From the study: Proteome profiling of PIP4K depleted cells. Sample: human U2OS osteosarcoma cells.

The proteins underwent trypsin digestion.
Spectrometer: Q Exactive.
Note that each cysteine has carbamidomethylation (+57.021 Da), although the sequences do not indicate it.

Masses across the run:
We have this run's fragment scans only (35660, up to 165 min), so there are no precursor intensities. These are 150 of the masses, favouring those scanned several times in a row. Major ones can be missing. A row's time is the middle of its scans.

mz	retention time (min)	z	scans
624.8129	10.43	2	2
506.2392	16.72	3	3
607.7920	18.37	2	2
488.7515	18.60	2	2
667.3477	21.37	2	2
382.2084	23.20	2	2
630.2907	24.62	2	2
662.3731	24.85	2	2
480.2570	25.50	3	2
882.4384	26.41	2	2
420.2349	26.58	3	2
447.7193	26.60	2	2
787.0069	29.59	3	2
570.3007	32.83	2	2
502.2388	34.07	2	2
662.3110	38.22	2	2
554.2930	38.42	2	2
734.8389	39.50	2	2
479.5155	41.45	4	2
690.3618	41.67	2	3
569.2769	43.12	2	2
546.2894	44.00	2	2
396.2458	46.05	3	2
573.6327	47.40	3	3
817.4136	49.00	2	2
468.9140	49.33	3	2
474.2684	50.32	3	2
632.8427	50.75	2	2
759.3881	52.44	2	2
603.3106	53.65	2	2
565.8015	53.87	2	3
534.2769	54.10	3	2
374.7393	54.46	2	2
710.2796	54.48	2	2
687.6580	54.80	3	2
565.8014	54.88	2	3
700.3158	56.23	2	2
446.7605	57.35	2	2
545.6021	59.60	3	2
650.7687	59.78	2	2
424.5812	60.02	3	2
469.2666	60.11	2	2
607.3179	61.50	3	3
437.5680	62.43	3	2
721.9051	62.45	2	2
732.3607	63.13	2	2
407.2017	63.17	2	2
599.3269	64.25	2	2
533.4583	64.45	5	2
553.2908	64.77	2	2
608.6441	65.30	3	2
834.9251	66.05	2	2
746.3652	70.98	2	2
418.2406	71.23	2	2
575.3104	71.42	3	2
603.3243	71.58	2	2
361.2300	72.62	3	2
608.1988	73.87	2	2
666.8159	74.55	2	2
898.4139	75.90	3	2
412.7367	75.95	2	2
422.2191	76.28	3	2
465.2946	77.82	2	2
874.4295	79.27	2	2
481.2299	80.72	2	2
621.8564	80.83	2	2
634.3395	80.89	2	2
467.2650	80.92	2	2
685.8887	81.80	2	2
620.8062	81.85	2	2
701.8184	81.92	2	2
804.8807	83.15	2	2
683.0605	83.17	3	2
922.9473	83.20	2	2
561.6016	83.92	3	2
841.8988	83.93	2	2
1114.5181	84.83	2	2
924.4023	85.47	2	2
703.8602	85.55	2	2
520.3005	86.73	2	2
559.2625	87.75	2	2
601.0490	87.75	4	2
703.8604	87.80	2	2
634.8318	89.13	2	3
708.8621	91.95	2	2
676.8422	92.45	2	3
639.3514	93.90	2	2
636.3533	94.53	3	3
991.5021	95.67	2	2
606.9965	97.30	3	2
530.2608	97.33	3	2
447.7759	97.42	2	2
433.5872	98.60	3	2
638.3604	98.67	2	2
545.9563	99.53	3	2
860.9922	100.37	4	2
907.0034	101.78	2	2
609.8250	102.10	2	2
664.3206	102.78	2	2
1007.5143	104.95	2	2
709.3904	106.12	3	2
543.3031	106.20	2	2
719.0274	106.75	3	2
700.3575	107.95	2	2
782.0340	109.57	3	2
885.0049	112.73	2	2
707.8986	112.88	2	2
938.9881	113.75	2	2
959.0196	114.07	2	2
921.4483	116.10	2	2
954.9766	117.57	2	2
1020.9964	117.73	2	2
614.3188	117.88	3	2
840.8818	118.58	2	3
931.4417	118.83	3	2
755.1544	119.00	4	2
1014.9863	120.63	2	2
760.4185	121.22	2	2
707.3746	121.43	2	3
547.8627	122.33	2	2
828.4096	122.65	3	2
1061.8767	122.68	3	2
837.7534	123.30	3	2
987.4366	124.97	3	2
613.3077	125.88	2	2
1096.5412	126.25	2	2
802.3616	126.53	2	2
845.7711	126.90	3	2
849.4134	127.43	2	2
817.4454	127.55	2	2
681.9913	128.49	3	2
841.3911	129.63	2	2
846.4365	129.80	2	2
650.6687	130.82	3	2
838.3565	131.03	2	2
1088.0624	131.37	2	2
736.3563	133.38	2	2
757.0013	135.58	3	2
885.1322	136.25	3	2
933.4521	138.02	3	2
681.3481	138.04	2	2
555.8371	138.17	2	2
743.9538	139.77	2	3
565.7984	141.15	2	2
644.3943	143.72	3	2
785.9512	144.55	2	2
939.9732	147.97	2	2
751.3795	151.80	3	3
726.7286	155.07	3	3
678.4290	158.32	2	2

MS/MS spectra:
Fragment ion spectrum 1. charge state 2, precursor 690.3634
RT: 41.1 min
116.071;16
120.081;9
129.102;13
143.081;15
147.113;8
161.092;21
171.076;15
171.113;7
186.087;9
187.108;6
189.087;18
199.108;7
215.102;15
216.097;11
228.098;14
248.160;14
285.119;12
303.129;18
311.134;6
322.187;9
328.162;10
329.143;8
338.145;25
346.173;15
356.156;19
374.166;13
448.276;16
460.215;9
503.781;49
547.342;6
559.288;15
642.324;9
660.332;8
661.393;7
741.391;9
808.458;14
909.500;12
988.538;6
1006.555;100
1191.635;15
Peak annotations:
y(1)+	147.113
y(2)+	248.160
y(4)+	448.276
y(5)+	547.342
y(6)+	661.393
y(7)+	808.458
y(8)+	909.500
y(9)+	1006.555
y(9)++	503.781
y(12)+	1191.635
b(2)+	189.087
b(4)+	303.129
b(5)+	374.166
y(1)-H2O+	129.102
y(9)-H2O+	988.538
b(2)-H2O+	171.076
b(3)-H2O+	228.098
b(4)-H2O+	285.119
b(5)-H2O+	356.156
a(2)+	161.092
a(5)+	346.173
int(PT-CO)	171.113
int(GGA)	186.087
int(PT)	199.108
int(TGG)	216.097
int(PTFN)	460.215
int(PTFNV)	559.288
int(PTFNVT)	660.332
imm F	120.081
Putative IDs:
  STGGAPTFNVTVTK: confident
From: Profilin-1 (PFN1, P07737)

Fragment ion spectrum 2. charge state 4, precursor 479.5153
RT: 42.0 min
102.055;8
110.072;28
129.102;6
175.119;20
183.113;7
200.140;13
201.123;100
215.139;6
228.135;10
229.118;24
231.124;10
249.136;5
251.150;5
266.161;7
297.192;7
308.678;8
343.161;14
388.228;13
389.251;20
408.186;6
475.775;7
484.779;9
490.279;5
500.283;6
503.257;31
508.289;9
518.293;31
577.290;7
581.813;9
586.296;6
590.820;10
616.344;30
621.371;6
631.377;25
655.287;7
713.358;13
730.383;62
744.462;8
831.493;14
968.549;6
Peak annotations:
y(1)+	175.119
y(3)+	389.251
y(4)+	518.293
y(5)+	631.377
y(6)+	744.462
y(7)+	831.493
y(8)+	968.549
y(8)++	484.779
y(10)++	590.820
b(2)+	266.161
b(4)+	508.289
b(5)+	621.371
b(10)++	586.296
y(4)-H2O+	500.283
y(8)-H2O++	475.775
y(10)-H2O++	581.813
b(2)-NH3+	249.136
b(4)-H2O+	490.279
b(10)-H2O++	577.290
imm E	102.055
imm H	110.072
Putative IDs:
  KHLEINPDHSIIETLR: confident
From: Heat shock protein HSP 90-alpha (HSP90AA1, P07900)

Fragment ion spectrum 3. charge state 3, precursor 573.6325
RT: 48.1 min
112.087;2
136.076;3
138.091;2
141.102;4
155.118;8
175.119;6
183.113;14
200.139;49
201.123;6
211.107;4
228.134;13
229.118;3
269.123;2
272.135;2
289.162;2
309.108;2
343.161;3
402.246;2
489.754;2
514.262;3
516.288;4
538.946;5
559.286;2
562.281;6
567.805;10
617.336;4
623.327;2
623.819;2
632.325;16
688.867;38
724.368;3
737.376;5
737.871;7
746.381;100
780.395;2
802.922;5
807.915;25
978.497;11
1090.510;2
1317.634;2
Peak annotations:
y(1)+	175.119
y(2)+	289.162
y(3)+	402.246
y(4)+	516.288
y(5)+	617.336
y(6)+	780.395
y(8)+	978.497
y(8)++	489.754
y(9)++	567.805
y(10)++	632.325
y(11)++	688.867
y(12)++	746.381
y(13)++	802.922
b(2)+	228.134
b(3)+	343.161
b(11)+	1317.634
y(2)-NH3+	272.135
y(9)-NH3++	559.286
y(12)-H2O++	737.376
y(12)-NH3++	737.871
b(2)-NH3+	211.107
b(6)-NH3+	724.368
a(2)+	200.139
int(LD-CO)	201.123
int(LD)	229.118
int(DIER)	514.262
imm R-NH3	112.087
imm Y	136.076
Putative IDs:
  NLDIERPTYTNLNR: confident
From: Tubulin alpha-1B chain (TUBA1B, P68363) (or a close relative)

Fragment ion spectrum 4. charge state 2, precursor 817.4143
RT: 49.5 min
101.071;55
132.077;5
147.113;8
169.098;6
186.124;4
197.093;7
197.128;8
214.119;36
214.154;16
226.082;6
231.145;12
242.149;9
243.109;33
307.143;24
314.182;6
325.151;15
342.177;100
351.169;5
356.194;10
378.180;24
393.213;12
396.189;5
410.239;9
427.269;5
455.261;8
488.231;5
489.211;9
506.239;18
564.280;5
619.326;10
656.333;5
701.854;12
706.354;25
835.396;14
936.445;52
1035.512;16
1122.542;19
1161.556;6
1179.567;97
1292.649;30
Peak annotations:
y(1)+	147.113
y(2)+	307.143
y(3)+	378.180
y(4)+	506.239
y(5)+	619.326
y(6)+	706.354
y(7)+	835.396
y(8)+	936.445
y(9)+	1035.512
y(10)+	1122.542
y(11)+	1179.567
y(12)+	1292.649
b(2)+	214.119
b(3)+	342.177
b(4)+	455.261
y(4)-H2O+	488.231
y(4)-NH3+	489.211
y(11)-H2O+	1161.556
y(13)-H2O++	701.854
b(2)-NH3+	197.093
b(3)-NH3+	325.151
a(2)+	186.124
a(3)+	314.182
a(4)+	427.269
int(QI-CO)	214.154
int(QI)	242.149
int(NQ)	243.109
int(NQI)	356.194
imm Q	101.071
Putative IDs:
  VNQIGSVTESLQACK: fairly confident
  VNQIGSVTESIQACK: doubtful
The I/L forms fit the peaks equally well.
From: Alpha-enolase (ENO1, P06733) (or a close relative)

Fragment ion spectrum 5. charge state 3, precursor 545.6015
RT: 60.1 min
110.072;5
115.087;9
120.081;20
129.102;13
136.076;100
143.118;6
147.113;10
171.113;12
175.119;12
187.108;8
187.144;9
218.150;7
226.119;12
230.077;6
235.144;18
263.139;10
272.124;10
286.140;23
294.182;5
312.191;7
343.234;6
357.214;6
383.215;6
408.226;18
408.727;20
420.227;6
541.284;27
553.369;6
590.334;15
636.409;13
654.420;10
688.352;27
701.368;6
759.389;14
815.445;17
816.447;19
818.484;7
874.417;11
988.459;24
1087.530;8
Peak annotations:
y(1)+	175.119
y(3)+	383.215
y(5)+	541.284
y(6)+	688.352
y(7)+	759.389
y(8)+	874.417
y(9)+	988.459
y(10)+	1087.530
b(2)+	171.113
b(3)+	286.140
a(2)+	143.118
int(ND)	230.077
int(VY-CO)	235.144
int(VY)	263.139
int(GDV)	272.124
imm H	110.072
imm F	120.081
imm Y	136.076
Putative IDs:
  LGDVYVNDAFGTAHR: confident
From: Phosphoglycerate kinase 1 (PGK1, P00558) (or a close relative)
Likely co-fragmented peptide: KLTPITYPQGLAMAK (3+), giving y(1)+ 147.113, y(2)+ 218.150, b(3)+ 343.234, y(4)+ 420.227, b(5)+ 553.369, y(6)+ 590.334, b(6)+ 654.420, y(8)+ 815.445

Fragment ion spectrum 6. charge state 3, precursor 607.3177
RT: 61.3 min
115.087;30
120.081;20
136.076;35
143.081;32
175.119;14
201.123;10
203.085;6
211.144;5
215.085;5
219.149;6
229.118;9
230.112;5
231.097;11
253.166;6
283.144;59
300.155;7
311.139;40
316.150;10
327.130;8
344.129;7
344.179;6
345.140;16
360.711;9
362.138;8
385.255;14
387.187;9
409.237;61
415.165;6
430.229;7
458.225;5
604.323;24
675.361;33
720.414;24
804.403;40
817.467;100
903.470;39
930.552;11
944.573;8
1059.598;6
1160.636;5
Peak annotations:
y(1)+	175.119
y(3)+	385.255
y(6)+	720.414
y(6)++	360.711
y(7)+	817.467
y(7)++	409.237
y(8)+	930.552
y(9)+	1059.598
y(10)+	1160.636
b(2)+	143.081
b(3)+	230.112
b(4)+	345.140
b(5)+	458.225
b(4)-H2O+	327.130
a(2)+	115.087
a(5)+	430.229
int(DI-CO)	201.123
int(AM)	203.085
int(LP)	211.144
int(DI)	229.118
int(TE)	231.097
int(DIA)	300.155
int(SDI)	316.150
int(MTE-H2O)	344.129
int(TEL)	344.179
int(MTE)	362.138
int(ASDI)	387.187
Putative IDs:
  AASDIAMTELPPTHPIR: confident
From: 14-3-3 protein epsilon (YWHAE, P62258)
Likely co-fragmented peptide: YFVEAGAMAVR (2+), giving b(2)+ 311.139, y(6)+ 604.323, y(7)+ 675.361, y(8)+ 804.403, y(9)+ 903.470

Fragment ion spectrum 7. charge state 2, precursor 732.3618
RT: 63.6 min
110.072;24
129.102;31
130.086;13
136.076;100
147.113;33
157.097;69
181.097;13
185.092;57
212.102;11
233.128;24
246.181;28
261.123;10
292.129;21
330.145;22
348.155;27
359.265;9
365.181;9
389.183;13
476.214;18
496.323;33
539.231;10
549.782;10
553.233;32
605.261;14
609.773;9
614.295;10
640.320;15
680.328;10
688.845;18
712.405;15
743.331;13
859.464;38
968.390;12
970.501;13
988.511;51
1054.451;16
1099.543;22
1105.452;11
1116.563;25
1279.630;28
Peak annotations:
y(1)+	147.113
y(2)+	246.181
y(3)+	359.265
y(4)+	496.323
y(6)+	712.405
y(7)+	859.464
y(8)+	988.511
y(9)+	1116.563
y(10)+	1279.630
y(10)++	640.320
y(11)++	688.845
b(2)+	185.092
b(3)+	348.155
b(4)+	476.214
b(5)+	605.261
b(8)+	968.390
b(9)+	1105.452
b(9)++	553.233
b(10)++	609.773
y(1)-H2O+	129.102
y(1)-NH3+	130.086
y(8)-H2O+	970.501
y(9)-NH3+	1099.543
y(9)-H2O++	549.782
y(11)-NH3++	680.328
b(3)-H2O+	330.145
a(2)+	157.097
int(PY-CO)	233.128
int(PY)	261.123
int(YQ)	292.129
int(PYQ)	389.183
imm H	110.072
imm Y	136.076
Putative IDs:
  SPYQEFTDHLVK: confident
From: Small ribosomal subunit protein uS5 (RPS2, P15880)

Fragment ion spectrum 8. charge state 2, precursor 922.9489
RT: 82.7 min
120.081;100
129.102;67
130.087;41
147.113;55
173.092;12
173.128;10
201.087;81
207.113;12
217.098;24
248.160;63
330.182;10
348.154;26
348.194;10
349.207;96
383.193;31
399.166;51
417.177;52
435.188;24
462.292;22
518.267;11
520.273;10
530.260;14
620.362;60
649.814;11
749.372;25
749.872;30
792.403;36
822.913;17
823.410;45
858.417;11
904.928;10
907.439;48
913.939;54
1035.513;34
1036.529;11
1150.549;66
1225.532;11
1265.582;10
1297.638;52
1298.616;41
Peak annotations:
y(1)+	147.113
y(2)+	248.160
y(3)+	349.207
y(4)+	462.292
y(6)+	620.362
y(8)+	792.403
y(9)+	907.439
y(10)+	1035.513
y(10)++	518.267
y(11)+	1150.549
y(12)+	1297.638
y(14)++	749.372
y(15)++	822.913
y(16)++	858.417
b(2)+	201.087
b(3)+	348.154
b(4)+	435.188
b(11)+	1225.532
y(1)-H2O+	129.102
y(1)-NH3+	130.087
b(4)-H2O+	417.177
b(5)-H2O+	530.260
a(2)+	173.092
parent-H2O++	913.939
int(FSL-H2O)	330.182
int(FSL)	348.194
imm F	120.081
y(14)++ M+1	749.872
Putative IDs:
  EAFSLFDKDGDGTITTK: confident
From: Calmodulin-1 (CALM1, P0DP23)

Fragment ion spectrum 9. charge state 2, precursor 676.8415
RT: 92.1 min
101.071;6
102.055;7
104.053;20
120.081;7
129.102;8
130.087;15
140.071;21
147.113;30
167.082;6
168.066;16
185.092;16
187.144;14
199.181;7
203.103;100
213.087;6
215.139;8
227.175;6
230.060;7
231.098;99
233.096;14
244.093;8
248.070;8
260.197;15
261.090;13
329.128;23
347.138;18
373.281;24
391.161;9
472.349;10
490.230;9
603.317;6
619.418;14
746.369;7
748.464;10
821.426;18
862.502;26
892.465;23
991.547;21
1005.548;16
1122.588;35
Peak annotations:
y(1)+	147.113
y(2)+	260.197
y(3)+	373.281
y(4)+	472.349
y(5)+	619.418
y(6)+	748.464
y(7)+	862.502
y(8)+	991.547
y(9)+	1122.588
b(2)+	231.098
y(1)-H2O+	129.102
y(1)-NH3+	130.087
b(2)-H2O+	213.087
a(2)+	203.103
int(LI-CO)	199.181
int(LI)	227.175
int(EM-CO)	233.096
int(EN)	244.093
int(EM)	261.090
int(NEF)	391.161
int(NEFV)	490.230
imm E	102.055
imm M	104.053
imm F	120.081
Putative IDs:
  TEMENEFVLIK: confident
From: Keratin, type II cytoskeletal 8 (KRT8, P05787) (or a close relative)

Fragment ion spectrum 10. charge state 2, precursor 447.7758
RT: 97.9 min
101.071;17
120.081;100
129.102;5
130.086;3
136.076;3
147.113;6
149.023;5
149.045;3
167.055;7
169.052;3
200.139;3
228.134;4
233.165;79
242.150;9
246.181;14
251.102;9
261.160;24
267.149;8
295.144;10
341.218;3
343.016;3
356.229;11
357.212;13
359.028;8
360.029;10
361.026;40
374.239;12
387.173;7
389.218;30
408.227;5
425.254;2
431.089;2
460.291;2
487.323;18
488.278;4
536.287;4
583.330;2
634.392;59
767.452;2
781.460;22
Peak annotations:
y(1)+	147.113
y(2)+	246.181
y(3)+	374.239
y(4)+	487.323
y(5)+	634.392
y(6)+	781.460
b(2)+	261.160
b(3)+	408.227
y(1)-H2O+	129.102
y(1)-NH3+	130.086
y(3)-H2O+	356.229
y(3)-NH3+	357.212
a(2)+	233.165
int(QV-CO)	200.139
int(QV)	228.134
int(LQ)	242.150
int(FF-CO)	267.149
int(FF)	295.144
int(LQV)	341.218
int(FLQ)	389.218
int(FFLQ)	536.287
imm Q	101.071
imm F	120.081
Putative IDs:
  LFFLQVK: confident
From: Moesin (MSN, P26038) (or a close relative)

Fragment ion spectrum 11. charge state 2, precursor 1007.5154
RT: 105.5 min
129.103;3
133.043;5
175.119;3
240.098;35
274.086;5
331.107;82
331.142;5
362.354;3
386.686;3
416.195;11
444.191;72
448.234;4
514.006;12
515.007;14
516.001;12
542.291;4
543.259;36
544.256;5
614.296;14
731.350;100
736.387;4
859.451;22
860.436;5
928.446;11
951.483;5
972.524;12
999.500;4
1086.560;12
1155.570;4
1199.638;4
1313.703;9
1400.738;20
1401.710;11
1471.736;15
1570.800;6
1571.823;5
Peak annotations:
y(1)+	175.119
y(3)+	448.234
y(6)+	731.350
y(7)+	859.451
y(8)+	972.524
y(9)+	1086.560
y(10)+	1199.638
y(11)+	1313.703
y(12)+	1400.738
y(13)++	736.387
b(2)+	274.086
b(3)+	331.107
b(4)+	444.191
b(5)+	543.259
b(6)+	614.296
b(9)+	928.446
b(11)+	1155.570
a(4)+	416.195
int(CGL)	331.142
imm C(cam)	133.043
Putative IDs:
  (ac)-ACGLVASNLNLKPGECLR: confident
From: Galectin-1 (LGALS1, P09382)

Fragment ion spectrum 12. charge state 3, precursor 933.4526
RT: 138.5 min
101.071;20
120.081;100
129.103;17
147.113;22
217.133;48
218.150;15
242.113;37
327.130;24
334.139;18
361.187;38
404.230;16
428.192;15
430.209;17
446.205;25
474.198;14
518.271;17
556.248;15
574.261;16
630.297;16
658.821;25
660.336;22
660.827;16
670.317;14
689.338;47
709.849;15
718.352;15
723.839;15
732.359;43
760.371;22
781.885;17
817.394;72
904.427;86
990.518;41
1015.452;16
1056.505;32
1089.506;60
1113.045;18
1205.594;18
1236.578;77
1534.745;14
Peak annotations:
y(1)+	147.113
y(2)+	218.150
y(3)+	404.230
y(4)+	518.271
y(6)+	689.338
y(7)+	760.371
y(8)+	817.394
y(9)+	904.427
y(11)+	1089.506
y(12)+	1236.578
y(19)++	1056.505
y(20)++	1113.045
y(22)++	1205.594
b(3)+	242.113
b(5)+	446.205
b(6)+	574.261
b(9)+	990.518
b(12)++	658.821
b(13)++	732.359
b(14)++	781.885
y(1)-H2O+	129.103
y(10)-NH3+	1015.452
b(5)-H2O+	428.192
b(6)-H2O+	556.248
b(7)-NH3+	670.317
b(13)-NH3++	723.839
int(PDN)	327.130
int(NFV)	361.187
int(PFGQ)	430.209
int(PDNF)	474.198
imm Q	101.071
imm F	120.081
Putative IDs:
  SGPFGQIFRPDNFVFGQSGAGNNWAK: confident
From: Tubulin beta chain (TUBB, P07437) (or a close relative)

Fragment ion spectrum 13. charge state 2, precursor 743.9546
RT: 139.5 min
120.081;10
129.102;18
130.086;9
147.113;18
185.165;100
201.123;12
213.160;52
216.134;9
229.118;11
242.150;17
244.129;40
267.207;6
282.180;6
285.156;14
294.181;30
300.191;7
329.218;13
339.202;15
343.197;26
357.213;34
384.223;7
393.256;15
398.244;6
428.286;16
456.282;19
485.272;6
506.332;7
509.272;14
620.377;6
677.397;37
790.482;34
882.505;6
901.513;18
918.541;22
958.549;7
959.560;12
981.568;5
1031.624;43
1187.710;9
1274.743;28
Peak annotations:
y(1)+	147.113
y(2)+	294.181
y(4)+	506.332
y(5)+	620.377
y(6)+	677.397
y(7)+	790.482
y(8)+	918.541
y(9)+	1031.624
y(11)+	1187.710
y(12)+	1274.743
b(2)+	213.160
b(3)+	300.191
b(4)+	357.213
b(5)+	456.282
b(10)+	981.568
y(1)-H2O+	129.102
y(1)-NH3+	130.086
y(8)-NH3+	901.513
b(3)-H2O+	282.180
b(4)-H2O+	339.202
a(2)+	185.165
a(4)+	329.218
a(5)+	428.286
int(IS)	201.123
int(LQ)	242.150
int(SGV)	244.129
int(LGN)	285.156
int(GNIV)	384.223
imm F	120.081
Putative IDs:
  VISGVLQLGNIVFK: confident
From: Myosin-9 (MYH9, P35579)

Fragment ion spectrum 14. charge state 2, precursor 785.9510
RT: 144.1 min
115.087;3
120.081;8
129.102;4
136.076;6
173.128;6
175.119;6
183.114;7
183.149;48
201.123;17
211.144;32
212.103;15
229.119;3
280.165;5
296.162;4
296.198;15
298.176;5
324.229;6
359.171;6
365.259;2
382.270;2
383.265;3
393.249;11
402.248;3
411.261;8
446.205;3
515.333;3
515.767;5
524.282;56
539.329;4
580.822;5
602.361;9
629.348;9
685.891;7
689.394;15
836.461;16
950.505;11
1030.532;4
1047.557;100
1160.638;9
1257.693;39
Peak annotations:
y(1)+	175.119
y(3)+	402.248
y(4)+	515.333
y(5)+	602.361
y(6)+	689.394
y(7)+	836.461
y(8)+	950.505
y(9)+	1047.557
y(9)++	524.282
y(10)+	1160.638
y(10)++	580.822
y(11)+	1257.693
y(11)++	629.348
y(12)++	685.891
b(2)+	201.123
b(4)+	411.261
y(9)-NH3+	1030.532
y(9)-NH3++	515.767
b(2)-H2O+	183.114
b(3)-H2O+	296.198
b(4)-H2O+	393.249
a(2)+	173.128
a(4)+	383.265
int(LP-CO)	183.149
int(LP)	211.144
int(PN)	212.103
int(SLP-H2O)	280.165
int(SLP)	298.176
int(LPL)	324.229
int(PNF)	359.171
int(PNFS)	446.205
imm F	120.081
Putative IDs:
  ISLPLPNFSSLNLR: confident
From: Vimentin (VIM, P08670)

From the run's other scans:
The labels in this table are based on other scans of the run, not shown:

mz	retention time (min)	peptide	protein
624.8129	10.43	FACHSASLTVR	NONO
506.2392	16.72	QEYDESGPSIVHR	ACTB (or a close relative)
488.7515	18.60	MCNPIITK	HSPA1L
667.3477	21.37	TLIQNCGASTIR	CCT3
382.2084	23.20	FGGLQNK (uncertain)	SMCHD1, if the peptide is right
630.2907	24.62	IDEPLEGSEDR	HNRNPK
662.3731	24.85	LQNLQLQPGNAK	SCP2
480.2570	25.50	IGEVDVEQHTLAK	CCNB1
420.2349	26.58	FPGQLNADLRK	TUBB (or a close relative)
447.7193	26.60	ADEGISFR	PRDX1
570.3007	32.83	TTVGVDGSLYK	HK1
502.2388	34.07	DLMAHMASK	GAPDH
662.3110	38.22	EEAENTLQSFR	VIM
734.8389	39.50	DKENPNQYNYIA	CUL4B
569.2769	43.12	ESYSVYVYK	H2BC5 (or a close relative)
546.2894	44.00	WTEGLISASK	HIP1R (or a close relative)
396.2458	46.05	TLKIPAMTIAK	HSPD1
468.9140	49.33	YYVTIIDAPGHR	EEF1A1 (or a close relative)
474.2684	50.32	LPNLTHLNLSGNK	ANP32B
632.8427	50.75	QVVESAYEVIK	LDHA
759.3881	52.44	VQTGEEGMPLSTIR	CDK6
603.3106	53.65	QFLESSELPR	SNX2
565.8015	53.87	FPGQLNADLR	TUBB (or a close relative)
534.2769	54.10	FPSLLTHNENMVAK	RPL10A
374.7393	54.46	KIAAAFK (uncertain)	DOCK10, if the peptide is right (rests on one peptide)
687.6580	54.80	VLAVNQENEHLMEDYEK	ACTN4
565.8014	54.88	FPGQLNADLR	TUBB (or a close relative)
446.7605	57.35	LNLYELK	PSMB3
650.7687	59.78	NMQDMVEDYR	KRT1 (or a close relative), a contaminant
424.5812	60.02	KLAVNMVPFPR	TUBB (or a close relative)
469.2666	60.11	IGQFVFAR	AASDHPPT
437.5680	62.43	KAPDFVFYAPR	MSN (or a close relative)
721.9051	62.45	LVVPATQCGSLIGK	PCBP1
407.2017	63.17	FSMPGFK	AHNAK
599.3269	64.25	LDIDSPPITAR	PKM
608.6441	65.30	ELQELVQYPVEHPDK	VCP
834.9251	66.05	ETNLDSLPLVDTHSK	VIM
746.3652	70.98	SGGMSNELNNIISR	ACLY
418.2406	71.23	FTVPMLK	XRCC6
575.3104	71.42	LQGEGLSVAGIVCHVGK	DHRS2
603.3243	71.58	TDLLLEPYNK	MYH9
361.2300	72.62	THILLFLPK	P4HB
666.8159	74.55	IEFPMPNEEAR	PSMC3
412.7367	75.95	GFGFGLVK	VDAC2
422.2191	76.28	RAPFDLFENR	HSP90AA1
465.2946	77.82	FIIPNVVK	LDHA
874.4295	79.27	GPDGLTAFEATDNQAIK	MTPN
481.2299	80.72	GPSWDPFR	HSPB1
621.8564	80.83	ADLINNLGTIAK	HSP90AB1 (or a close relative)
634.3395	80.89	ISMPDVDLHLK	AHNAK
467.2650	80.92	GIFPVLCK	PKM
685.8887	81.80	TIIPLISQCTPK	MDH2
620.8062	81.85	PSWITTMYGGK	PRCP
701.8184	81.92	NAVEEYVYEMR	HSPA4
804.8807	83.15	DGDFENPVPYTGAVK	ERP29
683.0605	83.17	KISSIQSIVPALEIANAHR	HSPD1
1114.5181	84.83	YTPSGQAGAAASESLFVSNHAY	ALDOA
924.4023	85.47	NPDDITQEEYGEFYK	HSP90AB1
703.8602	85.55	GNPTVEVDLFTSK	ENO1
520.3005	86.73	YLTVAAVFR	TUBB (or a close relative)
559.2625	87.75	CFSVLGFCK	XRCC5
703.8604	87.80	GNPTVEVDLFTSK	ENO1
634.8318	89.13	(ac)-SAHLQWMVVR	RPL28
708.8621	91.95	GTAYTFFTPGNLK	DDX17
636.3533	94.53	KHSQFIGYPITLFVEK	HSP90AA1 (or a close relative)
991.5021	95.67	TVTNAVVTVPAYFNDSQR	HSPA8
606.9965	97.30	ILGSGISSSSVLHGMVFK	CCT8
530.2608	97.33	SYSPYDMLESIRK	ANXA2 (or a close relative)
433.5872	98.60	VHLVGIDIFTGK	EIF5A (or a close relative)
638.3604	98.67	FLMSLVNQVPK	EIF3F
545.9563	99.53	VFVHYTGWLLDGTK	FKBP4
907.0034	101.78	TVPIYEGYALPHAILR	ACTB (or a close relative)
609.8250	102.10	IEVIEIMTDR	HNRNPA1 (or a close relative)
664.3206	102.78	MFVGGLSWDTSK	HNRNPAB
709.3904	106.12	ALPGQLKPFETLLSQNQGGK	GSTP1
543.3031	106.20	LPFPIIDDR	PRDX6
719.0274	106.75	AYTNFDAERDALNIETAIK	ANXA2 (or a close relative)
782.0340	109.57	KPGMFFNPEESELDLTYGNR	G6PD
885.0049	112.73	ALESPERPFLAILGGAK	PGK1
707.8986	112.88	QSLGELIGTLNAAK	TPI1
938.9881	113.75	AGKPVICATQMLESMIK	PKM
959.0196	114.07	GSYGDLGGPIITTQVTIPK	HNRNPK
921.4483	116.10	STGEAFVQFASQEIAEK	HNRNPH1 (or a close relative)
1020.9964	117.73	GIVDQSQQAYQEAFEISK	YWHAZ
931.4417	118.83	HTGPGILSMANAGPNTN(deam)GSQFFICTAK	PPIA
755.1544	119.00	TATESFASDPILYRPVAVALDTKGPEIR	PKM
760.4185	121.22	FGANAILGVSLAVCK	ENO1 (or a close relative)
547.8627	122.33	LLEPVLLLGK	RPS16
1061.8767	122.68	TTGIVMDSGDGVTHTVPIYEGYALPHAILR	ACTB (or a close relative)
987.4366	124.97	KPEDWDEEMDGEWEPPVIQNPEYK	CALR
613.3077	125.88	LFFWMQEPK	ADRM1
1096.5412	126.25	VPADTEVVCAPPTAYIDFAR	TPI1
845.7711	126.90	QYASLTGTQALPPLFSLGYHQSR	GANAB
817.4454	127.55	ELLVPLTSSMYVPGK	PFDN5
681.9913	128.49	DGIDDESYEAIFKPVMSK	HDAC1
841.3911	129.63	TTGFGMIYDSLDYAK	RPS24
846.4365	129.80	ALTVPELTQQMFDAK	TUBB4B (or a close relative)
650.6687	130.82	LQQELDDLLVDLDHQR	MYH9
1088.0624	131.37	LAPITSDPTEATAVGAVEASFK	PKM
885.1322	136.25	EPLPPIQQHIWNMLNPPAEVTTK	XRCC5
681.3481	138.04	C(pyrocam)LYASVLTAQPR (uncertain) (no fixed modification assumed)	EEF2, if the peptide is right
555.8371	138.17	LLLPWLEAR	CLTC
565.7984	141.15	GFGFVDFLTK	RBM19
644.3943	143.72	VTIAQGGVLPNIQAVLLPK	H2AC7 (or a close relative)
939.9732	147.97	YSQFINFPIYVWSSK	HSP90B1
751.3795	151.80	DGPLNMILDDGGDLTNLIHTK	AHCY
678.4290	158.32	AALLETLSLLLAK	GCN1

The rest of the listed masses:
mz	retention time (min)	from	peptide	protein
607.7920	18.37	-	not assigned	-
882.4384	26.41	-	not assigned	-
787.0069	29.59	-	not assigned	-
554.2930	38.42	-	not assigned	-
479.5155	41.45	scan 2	KHLEINPDHSIIETLR	HSP90AA1
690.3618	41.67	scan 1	STGGAPTFNVTVTK	PFN1
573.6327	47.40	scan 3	NLDIERPTYTNLNR	TUBA1B (or a close relative)
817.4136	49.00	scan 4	VNQIGSVTESLQACK	ENO1 (or a close relative)
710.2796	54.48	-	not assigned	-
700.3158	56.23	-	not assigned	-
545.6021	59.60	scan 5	LGDVYVNDAFGTAHR	PGK1 (or a close relative)
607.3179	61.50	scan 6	AASDIAMTELPPTHPIR	YWHAE
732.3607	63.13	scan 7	SPYQEFTDHLVK	RPS2
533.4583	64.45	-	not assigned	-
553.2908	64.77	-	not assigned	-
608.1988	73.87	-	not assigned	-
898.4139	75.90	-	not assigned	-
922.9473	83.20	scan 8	EAFSLFDKDGDGTITTK	CALM1
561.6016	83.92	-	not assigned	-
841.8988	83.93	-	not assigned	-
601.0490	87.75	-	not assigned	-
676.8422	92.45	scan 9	TEMENEFVLIK	KRT8 (or a close relative)
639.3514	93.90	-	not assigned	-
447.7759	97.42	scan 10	LFFLQVK	MSN (or a close relative)
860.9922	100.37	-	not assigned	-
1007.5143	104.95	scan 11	(ac)-ACGLVASNLNLKPGECLR	LGALS1
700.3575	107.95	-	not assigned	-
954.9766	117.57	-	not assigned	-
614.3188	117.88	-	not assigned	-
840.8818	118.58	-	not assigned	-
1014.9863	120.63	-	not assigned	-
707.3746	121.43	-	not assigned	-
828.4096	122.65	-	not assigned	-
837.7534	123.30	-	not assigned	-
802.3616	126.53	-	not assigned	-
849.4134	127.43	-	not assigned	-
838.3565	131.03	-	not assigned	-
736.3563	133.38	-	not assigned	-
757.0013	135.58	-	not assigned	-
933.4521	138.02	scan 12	SGPFGQIFRPDNFVFGQSGAGNNWAK	TUBB (or a close relative)
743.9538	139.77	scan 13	VISGVLQLGNIVFK	MYH9
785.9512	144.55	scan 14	ISLPLPNFSSLNLR	VIM
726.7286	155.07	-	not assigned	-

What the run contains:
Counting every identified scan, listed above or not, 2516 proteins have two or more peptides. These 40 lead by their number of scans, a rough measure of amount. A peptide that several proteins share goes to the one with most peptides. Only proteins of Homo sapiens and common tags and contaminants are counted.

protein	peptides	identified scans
Plectin (PLEC, Q15149)	233	321
Neuroblast differentiation-associated protein AHNAK (AHNAK, Q09666)	225	304
Actin, cytoplasmic 1 (ACTB, P60709)	52	261
Heat shock protein HSP 90-beta (HSP90AB1, P08238)	57	190
Myosin-9 (MYH9, P35579)	108	184
Tubulin beta chain (TUBB, P07437)	41	176
Vimentin (VIM, P08670)	47	155
Filamin-A (FLNA, P21333)	95	153
Filamin-C (FLNC, Q14315)	104	152
Glyceraldehyde-3-phosphate dehydrogenase (GAPDH, P04406)	34	143
Tubulin alpha-1B chain (TUBA1B, P68363) (or a close relative)	32	139
Alpha-enolase (ENO1, P06733)	38	129
Elongation factor 1-alpha 1 (EEF1A1, P68104) (or a close relative)	32	128
Pyruvate kinase PKM (PKM, P14618)	43	127
Heat shock cognate 71 kDa protein (HSPA8, P11142)	40	112
Fatty acid synthase (FASN, P49327)	82	110
Cytoplasmic dynein 1 heavy chain 1 (DYNC1H1, Q14204)	93	106
DNA-dependent protein kinase catalytic subunit (PRKDC, P78527)	90	105
Alpha-actinin-1 (ACTN1, P12814)	55	104
Annexin A2 (ANXA2, P07355)	38	103
Filamin-B (FLNB, O75369)	83	101
Histone H4 (H4C1, P62805)	18	100
Clathrin heavy chain 1 (CLTC, Q00610)	71	99
Spectrin beta chain, non-erythrocytic 1 (SPTBN1, Q01082)	70	94
Spectrin alpha chain, non-erythrocytic 1 (SPTAN1, Q13813)	76	89
Talin-1 (TLN1, Q9Y490)	65	86
Elongation factor 2 (EEF2, P13639)	44	85
60 kDa heat shock protein, mitochondrial (HSPD1, P10809)	46	78
Trypsin (P00761, Sus scrofa), a common contaminant	16	77
Peptidyl-prolyl cis-trans isomerase A (PPIA, P62937)	17	67
Ras GTPase-activating-like protein IQGAP1 (IQGAP1, P46940)	56	64
Transitional endoplasmic reticulum ATPase (VCP, P55072)	41	62
Endoplasmic reticulum chaperone BiP (HSPA5, P11021)	27	61
Heat shock protein HSP 90-alpha (HSP90AA1, P07900)	27	60
Keratin, type II cytoskeletal 1 (KRT1, P04264), a common contaminant	33	58
Ubiquitin-like modifier-activating enzyme 1 (UBA1, P22314)	36	57
X-ray repair cross-complementing protein 6 (XRCC6, P12956)	35	57
Protein disulfide-isomerase (P4HB, P07237)	27	56
Leucine-rich PPR motif-containing protein, mitochondrial (LRPPRC, P42704)	46	55
Prelamin-A/C (LMNA, P02545)	40	55